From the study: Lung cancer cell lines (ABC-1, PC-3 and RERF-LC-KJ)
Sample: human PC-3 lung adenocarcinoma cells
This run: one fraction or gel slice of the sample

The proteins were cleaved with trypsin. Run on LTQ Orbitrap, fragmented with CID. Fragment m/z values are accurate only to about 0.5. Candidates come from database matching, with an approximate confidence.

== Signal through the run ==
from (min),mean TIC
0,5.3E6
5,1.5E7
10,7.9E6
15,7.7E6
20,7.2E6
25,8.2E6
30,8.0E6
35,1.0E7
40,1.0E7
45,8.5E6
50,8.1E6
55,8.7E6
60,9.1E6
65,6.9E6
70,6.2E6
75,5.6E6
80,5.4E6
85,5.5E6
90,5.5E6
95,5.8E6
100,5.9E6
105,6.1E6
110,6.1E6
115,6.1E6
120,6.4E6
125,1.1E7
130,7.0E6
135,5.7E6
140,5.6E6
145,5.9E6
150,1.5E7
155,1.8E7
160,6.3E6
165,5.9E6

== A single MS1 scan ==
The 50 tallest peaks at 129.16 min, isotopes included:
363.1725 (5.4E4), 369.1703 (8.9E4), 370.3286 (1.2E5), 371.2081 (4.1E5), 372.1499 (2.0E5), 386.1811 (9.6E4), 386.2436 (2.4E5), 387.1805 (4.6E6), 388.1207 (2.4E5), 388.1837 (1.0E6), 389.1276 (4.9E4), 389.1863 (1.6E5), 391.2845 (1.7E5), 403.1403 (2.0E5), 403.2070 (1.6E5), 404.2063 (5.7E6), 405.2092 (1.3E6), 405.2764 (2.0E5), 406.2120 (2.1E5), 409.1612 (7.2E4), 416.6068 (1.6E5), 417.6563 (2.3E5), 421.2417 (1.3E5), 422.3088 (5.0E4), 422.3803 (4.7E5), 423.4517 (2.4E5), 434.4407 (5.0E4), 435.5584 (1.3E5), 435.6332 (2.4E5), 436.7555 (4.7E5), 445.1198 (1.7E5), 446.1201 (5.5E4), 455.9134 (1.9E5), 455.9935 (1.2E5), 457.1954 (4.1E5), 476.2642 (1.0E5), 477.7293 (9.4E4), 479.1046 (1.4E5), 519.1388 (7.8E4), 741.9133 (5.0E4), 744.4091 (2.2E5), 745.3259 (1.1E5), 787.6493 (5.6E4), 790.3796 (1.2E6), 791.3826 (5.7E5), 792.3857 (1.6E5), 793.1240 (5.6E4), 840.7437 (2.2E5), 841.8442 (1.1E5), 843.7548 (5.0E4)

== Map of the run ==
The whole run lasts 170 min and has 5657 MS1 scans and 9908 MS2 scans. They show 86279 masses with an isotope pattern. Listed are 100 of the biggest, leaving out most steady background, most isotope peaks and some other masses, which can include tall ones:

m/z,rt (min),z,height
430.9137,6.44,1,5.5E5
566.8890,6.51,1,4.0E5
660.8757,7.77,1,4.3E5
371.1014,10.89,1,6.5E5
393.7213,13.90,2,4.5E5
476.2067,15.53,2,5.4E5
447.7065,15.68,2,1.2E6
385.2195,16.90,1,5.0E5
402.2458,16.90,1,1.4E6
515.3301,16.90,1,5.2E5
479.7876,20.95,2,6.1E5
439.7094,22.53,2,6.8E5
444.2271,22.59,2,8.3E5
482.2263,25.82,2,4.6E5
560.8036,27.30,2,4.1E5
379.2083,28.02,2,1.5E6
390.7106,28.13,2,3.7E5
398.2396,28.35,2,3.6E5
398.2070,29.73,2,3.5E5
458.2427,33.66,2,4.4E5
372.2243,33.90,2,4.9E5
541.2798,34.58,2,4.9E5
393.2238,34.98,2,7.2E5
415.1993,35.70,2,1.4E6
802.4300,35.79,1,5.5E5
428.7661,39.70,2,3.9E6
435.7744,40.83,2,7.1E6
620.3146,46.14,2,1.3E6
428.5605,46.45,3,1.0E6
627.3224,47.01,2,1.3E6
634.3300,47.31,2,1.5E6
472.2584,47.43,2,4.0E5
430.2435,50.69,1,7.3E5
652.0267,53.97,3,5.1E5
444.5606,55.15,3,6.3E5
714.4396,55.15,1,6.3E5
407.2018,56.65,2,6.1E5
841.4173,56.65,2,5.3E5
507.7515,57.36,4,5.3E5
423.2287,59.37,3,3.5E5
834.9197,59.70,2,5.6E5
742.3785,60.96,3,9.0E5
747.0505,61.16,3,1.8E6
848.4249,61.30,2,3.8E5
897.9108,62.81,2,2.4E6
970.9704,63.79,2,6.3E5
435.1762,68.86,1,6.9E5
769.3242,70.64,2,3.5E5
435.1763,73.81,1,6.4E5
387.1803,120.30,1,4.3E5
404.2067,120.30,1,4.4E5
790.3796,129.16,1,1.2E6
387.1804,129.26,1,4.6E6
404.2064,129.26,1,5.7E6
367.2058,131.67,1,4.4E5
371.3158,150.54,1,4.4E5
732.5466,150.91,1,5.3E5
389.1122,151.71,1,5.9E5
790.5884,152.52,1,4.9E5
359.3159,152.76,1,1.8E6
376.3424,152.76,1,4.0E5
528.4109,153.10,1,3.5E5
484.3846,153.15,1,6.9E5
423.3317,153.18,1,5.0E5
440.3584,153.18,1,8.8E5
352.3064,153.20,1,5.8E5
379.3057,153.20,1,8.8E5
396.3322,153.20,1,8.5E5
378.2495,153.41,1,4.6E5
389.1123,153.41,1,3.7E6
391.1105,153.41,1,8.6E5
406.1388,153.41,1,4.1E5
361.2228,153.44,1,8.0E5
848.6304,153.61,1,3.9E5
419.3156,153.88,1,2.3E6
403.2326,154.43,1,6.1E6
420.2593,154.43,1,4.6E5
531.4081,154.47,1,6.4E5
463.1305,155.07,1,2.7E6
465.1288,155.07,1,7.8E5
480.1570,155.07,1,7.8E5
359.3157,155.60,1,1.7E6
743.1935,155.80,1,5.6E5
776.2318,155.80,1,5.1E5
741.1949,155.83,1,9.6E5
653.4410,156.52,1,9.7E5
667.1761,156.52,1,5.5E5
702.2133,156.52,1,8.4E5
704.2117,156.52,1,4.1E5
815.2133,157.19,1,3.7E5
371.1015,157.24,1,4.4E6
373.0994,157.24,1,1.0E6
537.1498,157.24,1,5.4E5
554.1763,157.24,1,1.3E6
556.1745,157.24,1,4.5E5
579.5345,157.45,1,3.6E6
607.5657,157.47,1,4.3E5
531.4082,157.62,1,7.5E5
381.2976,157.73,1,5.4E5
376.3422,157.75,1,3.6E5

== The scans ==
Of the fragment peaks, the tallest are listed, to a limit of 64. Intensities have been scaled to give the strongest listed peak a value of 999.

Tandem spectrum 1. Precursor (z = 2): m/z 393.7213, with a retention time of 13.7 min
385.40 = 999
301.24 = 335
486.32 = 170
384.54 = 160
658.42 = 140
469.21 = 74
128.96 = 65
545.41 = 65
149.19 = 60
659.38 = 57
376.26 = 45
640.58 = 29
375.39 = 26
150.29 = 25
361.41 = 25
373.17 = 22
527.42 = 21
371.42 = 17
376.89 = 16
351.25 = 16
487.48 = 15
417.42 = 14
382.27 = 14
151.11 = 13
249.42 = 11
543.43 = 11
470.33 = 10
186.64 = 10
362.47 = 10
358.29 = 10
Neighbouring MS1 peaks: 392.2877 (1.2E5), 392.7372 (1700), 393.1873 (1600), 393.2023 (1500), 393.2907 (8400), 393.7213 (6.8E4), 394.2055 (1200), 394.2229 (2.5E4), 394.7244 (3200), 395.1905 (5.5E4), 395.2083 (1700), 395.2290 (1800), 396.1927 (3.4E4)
Fragment ions: 301.24 y3, 384.54 p-H2O++, 469.21 b4-NH3, 470.33 b4-NH3 13C, 486.32 b4, 487.48 b4 13C, 527.42 y5-H2O, 545.41 y5, 658.42 y6, 659.38 y6 13C
Candidate: KLEDGPK (0.99)

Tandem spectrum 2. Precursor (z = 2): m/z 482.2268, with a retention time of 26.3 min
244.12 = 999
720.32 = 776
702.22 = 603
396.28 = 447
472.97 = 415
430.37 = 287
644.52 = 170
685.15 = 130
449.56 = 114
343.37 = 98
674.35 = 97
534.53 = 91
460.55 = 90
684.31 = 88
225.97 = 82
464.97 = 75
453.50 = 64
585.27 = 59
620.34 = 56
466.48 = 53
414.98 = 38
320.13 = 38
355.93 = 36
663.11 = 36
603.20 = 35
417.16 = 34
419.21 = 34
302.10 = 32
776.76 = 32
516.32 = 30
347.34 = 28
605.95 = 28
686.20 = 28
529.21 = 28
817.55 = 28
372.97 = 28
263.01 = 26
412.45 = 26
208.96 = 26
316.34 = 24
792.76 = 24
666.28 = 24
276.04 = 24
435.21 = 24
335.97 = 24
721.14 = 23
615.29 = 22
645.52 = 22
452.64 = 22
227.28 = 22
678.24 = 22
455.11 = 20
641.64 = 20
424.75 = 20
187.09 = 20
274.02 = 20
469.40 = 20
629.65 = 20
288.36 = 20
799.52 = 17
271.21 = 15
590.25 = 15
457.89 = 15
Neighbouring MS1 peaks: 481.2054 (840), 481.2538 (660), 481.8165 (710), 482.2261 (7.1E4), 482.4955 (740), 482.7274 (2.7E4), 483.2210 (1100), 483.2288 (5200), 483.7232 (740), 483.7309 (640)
Fragment ions: 227.28 y2-NH3, 244.12 y2, 302.10 b3-H2O, 320.13 b3, 343.37 y3, 396.28 y7++, 417.16 b4-H2O, 430.37 y4, 435.21 b4, 472.97 p-H2O++, 516.32 b5-H2O, 644.52 y6, 645.52 y6 13C, 720.32 b7, 721.14 b7 13C, 817.55 b8
Candidate: GDM(+15.99)DVSVPK (0.99)

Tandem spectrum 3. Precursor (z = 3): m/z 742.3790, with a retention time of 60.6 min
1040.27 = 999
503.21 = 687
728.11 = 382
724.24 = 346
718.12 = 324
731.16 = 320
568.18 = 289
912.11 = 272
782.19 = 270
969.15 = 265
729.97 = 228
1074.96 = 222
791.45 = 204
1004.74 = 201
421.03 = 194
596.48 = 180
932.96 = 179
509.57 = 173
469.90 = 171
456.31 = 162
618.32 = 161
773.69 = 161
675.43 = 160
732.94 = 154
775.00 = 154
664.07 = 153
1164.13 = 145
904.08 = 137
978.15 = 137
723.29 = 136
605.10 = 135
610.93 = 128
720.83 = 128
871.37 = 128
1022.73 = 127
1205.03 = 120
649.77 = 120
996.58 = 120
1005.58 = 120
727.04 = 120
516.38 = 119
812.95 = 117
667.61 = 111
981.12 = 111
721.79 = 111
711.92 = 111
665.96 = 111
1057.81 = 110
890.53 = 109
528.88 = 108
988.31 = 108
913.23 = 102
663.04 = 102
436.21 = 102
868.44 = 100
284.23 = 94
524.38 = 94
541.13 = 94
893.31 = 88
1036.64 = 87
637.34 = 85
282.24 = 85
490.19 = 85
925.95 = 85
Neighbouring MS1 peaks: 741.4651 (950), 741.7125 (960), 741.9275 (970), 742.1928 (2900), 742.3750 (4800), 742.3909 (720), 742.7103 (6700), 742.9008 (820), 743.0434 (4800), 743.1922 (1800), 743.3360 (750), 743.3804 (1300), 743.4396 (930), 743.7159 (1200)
Fragment ions: 282.24 b3-H2O, 503.21 b9++, 516.38 y5, 568.18 b10++, 596.48 b11++, 610.93 y11++, 667.61 y12++, 718.12 b13++, 791.45 y7, 912.11 b16++, 969.15 b17++, 1004.74 b18++, 1040.27 b19++
Candidate: LGEHNIEVLEGNEQFINAAK (0.99)

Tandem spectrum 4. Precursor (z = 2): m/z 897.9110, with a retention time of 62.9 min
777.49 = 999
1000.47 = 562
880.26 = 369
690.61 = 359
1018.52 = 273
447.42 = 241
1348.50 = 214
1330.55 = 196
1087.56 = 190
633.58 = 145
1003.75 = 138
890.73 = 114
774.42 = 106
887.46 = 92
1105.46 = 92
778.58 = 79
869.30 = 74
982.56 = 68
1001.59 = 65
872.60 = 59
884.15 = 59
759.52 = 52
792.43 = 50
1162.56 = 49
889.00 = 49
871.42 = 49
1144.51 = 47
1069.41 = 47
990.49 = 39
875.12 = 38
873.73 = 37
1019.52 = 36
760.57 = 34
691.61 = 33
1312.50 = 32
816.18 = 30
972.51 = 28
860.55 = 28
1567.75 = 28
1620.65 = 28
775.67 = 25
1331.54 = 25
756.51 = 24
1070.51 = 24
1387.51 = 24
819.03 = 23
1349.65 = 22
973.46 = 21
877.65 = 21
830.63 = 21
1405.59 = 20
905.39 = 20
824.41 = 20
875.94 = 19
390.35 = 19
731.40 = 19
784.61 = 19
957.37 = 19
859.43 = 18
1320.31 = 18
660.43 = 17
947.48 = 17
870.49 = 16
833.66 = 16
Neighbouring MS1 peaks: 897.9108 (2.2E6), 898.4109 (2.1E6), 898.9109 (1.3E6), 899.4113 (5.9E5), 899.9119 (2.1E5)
Fragment ions: 633.58 b7, 690.61 b8, 691.61 b8 13C, 819.03 y17++, 872.60 b10-H2O, 890.73 b10, 1087.56 y11-H2O, 1105.46 y11
Candidate: TGTTGQSGAESGTTEPSAR (0.90)

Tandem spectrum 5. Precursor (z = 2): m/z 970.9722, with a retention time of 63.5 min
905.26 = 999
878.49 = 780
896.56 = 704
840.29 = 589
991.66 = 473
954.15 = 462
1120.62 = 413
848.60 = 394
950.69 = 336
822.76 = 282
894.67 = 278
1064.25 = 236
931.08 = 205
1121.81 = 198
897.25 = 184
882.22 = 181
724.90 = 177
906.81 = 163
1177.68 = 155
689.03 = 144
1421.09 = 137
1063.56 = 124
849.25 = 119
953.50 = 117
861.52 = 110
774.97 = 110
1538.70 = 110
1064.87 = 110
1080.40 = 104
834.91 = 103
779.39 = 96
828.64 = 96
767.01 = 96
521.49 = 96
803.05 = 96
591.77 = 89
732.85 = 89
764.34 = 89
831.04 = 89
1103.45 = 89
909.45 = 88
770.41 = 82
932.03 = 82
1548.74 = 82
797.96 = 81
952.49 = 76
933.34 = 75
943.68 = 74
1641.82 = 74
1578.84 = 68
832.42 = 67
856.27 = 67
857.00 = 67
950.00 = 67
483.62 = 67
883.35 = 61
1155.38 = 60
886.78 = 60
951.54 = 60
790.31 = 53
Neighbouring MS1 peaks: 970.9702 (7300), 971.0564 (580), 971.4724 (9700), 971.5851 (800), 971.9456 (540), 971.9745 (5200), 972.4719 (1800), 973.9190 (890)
Fragment ions: 521.49 y4, 764.34 y6, 774.97 b14++, 779.39 b7, 848.60 b15++, 861.52 b8-NH3, 878.49 b8, 905.26 b16++, 933.34 y8-NH3, 950.69 y8, 951.54 y8 13C, 991.66 b9, 1063.56 y9, 1120.62 b10, 1121.81 b10 13C, 1177.68 b11, 1548.74 b14, 1641.82 y14
Candidate: LGEHNIDVLEGNEQFIN (0.99)

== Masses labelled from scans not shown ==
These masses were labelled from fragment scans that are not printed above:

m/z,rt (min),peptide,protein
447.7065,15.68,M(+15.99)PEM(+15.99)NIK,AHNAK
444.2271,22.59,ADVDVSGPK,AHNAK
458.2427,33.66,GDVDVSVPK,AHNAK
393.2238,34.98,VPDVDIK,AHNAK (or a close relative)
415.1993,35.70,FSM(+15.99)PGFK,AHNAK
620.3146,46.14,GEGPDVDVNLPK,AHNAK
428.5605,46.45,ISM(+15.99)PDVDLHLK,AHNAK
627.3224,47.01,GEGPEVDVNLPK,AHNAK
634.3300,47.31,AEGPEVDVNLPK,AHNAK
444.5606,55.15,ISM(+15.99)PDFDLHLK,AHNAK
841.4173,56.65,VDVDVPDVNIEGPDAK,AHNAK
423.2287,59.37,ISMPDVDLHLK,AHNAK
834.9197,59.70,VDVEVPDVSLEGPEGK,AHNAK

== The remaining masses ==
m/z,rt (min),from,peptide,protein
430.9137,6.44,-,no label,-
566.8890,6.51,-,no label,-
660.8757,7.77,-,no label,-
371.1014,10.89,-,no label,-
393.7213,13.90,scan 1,KLEDGPK,EEF1A1 (or a close relative)
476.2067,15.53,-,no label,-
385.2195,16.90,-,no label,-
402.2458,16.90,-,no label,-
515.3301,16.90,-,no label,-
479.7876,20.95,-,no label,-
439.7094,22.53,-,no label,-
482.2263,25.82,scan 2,GDM(+15.99)DVSVPK,AHNAK
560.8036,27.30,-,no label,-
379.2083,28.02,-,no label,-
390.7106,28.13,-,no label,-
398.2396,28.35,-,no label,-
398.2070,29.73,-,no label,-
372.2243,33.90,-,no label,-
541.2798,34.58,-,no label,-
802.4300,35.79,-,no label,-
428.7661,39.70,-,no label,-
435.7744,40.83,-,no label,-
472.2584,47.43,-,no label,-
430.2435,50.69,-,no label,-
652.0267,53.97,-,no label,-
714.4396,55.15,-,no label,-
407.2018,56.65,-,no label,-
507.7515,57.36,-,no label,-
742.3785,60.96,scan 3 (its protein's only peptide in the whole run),LGEHNIEVLEGNEQFINAAK,PRSS1 (or a close relative) (rests on one peptide)
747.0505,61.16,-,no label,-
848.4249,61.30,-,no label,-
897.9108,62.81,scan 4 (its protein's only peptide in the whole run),TGTTGQSGAESGTTEPSAR,MUC19 (rests on one peptide)
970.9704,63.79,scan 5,LGEHNIDVLEGNEQFIN,"Trypsin (P00761) of Sus scrofa, a contaminant"
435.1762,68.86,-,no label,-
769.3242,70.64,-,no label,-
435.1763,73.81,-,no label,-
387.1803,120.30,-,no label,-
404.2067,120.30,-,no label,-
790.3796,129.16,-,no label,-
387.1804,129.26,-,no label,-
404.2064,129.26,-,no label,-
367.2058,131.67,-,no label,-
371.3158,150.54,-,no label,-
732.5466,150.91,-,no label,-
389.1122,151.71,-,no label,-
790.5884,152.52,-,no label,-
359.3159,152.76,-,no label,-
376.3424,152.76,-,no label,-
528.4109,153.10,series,"probably an ethoxylated polymer, one of a series with steps of C2H4O",-
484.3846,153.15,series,"probably an ethoxylated polymer, one of a series with steps of C2H4O",-
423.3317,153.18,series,"probably an ethoxylated polymer, one of a series with steps of C2H4O",-
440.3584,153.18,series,"probably an ethoxylated polymer, one of a series with steps of C2H4O",-
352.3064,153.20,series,"probably an ethoxylated polymer, one of a series with steps of C2H4O",-
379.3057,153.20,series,"probably an ethoxylated polymer, one of a series with steps of C2H4O",-
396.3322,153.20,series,"probably an ethoxylated polymer, one of a series with steps of C2H4O",-
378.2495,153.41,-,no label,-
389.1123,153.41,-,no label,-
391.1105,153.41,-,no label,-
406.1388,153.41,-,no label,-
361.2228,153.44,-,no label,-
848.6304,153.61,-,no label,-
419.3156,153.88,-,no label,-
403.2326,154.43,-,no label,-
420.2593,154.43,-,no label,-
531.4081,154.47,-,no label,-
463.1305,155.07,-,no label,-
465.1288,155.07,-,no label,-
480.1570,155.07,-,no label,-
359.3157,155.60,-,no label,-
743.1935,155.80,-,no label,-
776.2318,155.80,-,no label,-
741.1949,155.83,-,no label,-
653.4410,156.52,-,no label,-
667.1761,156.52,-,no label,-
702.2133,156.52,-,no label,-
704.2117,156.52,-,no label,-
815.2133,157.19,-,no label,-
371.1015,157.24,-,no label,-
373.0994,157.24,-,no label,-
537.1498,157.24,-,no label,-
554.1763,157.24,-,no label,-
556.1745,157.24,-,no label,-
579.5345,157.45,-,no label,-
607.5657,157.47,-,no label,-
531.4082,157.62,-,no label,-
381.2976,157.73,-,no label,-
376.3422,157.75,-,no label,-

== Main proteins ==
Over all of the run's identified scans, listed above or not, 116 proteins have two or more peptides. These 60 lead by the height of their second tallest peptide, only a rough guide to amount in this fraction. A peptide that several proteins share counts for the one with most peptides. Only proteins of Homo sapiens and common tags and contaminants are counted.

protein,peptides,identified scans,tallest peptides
"Neuroblast differentiation-associated protein AHNAK (AHNAK, Q09666)",151,186,1.9E6 1.5E6 1.4E6
"Trypsin (P00761, Sus scrofa), a common contaminant",6,12,5.8E6 1.5E6 1.1E6
"Elongation factor 1-alpha 1 (EEF1A1, P68104) (or a close relative)",8,10,6.6E5 6.5E5 4.6E5
"Actin, cytoplasmic 2 (ACTG1, P63261) (or a close relative)",8,16,4.5E5 3.1E5 3.0E5
"Ubiquitin-ribosomal protein eL40 fusion protein (UBA52, P62987) (or a close relative)",2,2,3.6E5 2.6E5
"Heat shock protein HSP 90-beta (HSP90AB1, P08238)",18,21,2.5E5 2.4E5 2.4E5
"Solute carrier family 2, facilitated glucose transporter member 3 (SLC2A3, P11169)",4,5,2.5E5 2.0E5 9.1E4
"Pyruvate kinase PKM (PKM, P14618)",15,17,1.8E5 1.4E5 1.4E5
"Sodium/potassium-transporting ATPase subunit alpha-1 (ATP1A1, P05023)",11,12,1.5E5 1.4E5 1.2E5
"Solute carrier family 25 member 3 (SLC25A3, Q00325)",3,4,3.3E5 1.3E5 1.1E5
"Fatty acid synthase (FASN, P49327)",31,36,1.4E5 1.2E5 1.2E5
"Heat shock cognate 71 kDa protein (HSPA8, P11142)",10,26,1.4E5 1.1E5 8.1E4
"Reticulon-4 (RTN4, Q9NQC3)",3,3,1.4E5 1.1E5 1.4E4
"Endoplasmic reticulum chaperone BiP (HSPA5, P11021)",6,7,1.7E5 1.0E5 2.9E4
"Protein ERGIC-53 (LMAN1, P49257)",5,5,1.3E5 9.9E4 6.7E4
"Very-long-chain enoyl-CoA reductase (TECR, Q9NZ01)",4,4,1.2E5 9.6E4 5.0E4
"Annexin A2 (ANXA2, P07355)",9,10,1.5E5 9.5E4 8.7E4
"Transketolase (TKT, P29401)",8,9,9.7E4 8.4E4 5.4E4
"Myosin-9 (MYH9, P35579)",26,26,8.2E4 7.9E4 7.1E4
"Dolichyl-diphosphooligosaccharide--protein glycosyltransferase subunit 1 (RPN1, P04843)",11,11,7.0E4 6.9E4 6.3E4
"Albumin (ALB, P02768)",6,14,8.0E4 6.4E4 3.0E4
"Coatomer subunit beta' (COPB2, P35606)",8,8,8.6E4 6.4E4 5.0E4
"ADP/ATP translocase 2 (SLC25A5, P05141)",3,3,8.6E4 6.4E4 4.6E4
"Plectin (PLEC, Q15149)",53,55,1.1E5 6.3E4 5.9E4
"B-cell receptor-associated protein 31 (BCAP31, P51572)",4,5,1.1E5 6.2E4 3.4E4
"Histone H4 (H4C1, P62805)",4,5,6.1E4 5.9E4 4.9E4
"L-lactate dehydrogenase A chain (LDHA, P00338)",4,4,7.3E4 5.6E4 3.3E4
"Sarcoplasmic/endoplasmic reticulum calcium ATPase 2 (ATP2A2, P16615)",7,7,5.6E4 5.4E4 4.7E4
"Elongation factor 2 (EEF2, P13639)",7,7,5.4E4 5.4E4 4.7E4
"Tubulin alpha-1B chain (TUBA1B, P68363) (or a close relative)",7,7,7.9E4 5.1E4 5.0E4
"Serine/arginine repetitive matrix protein 2 (SRRM2, Q9UQ35)",5,5,5.4E4 5.1E4 4.2E4
"Ribosome-binding protein 1 (RRBP1, Q9P2E9)",16,17,5.7E4 5.0E4 4.4E4
"Ras GTPase-activating-like protein IQGAP1 (IQGAP1, P46940)",19,19,6.1E4 4.9E4 4.4E4
"Heat shock 70 kDa protein 1A (HSPA1A, P0DMV8)",6,6,6.0E4 4.9E4 2.4E4
"Albumin (ALB, P02769, Bos taurus), a common contaminant",3,3,9.4E4 4.9E4 4.5E4
"Claudin-6 (CLDN6, P56747)",2,2,1.1E5 4.6E4
"Histone H2A type 2-B (H2AC21, Q8IUE6) (or a close relative)",5,5,5.3E4 4.4E4 1.9E4
"Stearoyl-CoA desaturase (SCD, O00767)",3,3,2.2E5 4.4E4 2.2E4
"Amino acid transporter heavy chain SLC3A2 (SLC3A2, P08195)",9,9,8.1E4 4.3E4 4.2E4
"Heat shock protein HSP 90-alpha (HSP90AA1, P07900)",4,5,4.5E4 4.2E4 2.3E4
"Solute carrier family 2, facilitated glucose transporter member 1 (SLC2A1, P11166)",2,3,5.9E4 4.2E4
"Clathrin heavy chain 1 (CLTC, Q00610)",10,10,4.6E4 4.0E4 3.7E4
"Multifunctional protein CAD (CAD, P27708)",8,9,4.1E4 4.0E4 3.1E4
"Dolichyl-diphosphooligosaccharide--protein glycosyltransferase subunit 2 (RPN2, P04844)",5,6,4.2E4 3.9E4 3.3E4
"Cytoplasmic dynein 1 heavy chain 1 (DYNC1H1, Q14204)",24,24,4.8E4 3.7E4 3.3E4
"Endoplasmin (HSP90B1, P14625)",7,8,8.9E4 3.7E4 3.6E4
"Translocon-associated protein subunit gamma (SSR3, Q9UNL2)",2,2,5.8E4 3.7E4
"Lipopolysaccharide-responsive and beige-like anchor protein (LRBA, P50851)",11,11,3.8E4 3.4E4 3.0E4
"Protein SON (SON, P18583)",4,4,3.8E4 3.4E4 2.7E4
"Stearoyl-CoA desaturase 5 (SCD5, Q86SK9)",3,4,4.6E4 3.3E4 2.7E4
"7-dehydrocholesterol reductase (DHCR7, Q9UBM7)",2,3,1.4E5 3.0E4
"ATP-dependent RNA helicase A (DHX9, Q08211)",6,6,3.6E4 2.9E4 2.3E4
"Peroxiredoxin-1 (PRDX1, Q06830)",3,3,3.7E4 2.9E4 1.1E4
"Eukaryotic initiation factor 4A-I (EIF4A1, P60842)",3,3,4.0E4 2.7E4 1.7E4
"Large neutral amino acids transporter small subunit 1 (SLC7A5, Q01650)",3,3,3.8E4 2.7E4 1.7E4
"Spliceosome RNA helicase DDX39B (DDX39B, Q13838) (or a close relative)",2,2,2.8E4 2.7E4
"Myoferlin (MYOF, Q9NZM1)",12,12,2.7E4 2.6E4 2.6E4
"Alpha-actinin-4 (ACTN4, O43707)",6,6,3.3E4 2.6E4 1.2E4
"14-3-3 protein zeta/delta (YWHAZ, P63104)",3,3,2.8E4 2.5E4 8000
"Synaptogyrin-2 (SYNGR2, O43760)",3,3,5.7E4 2.5E4 2.4E4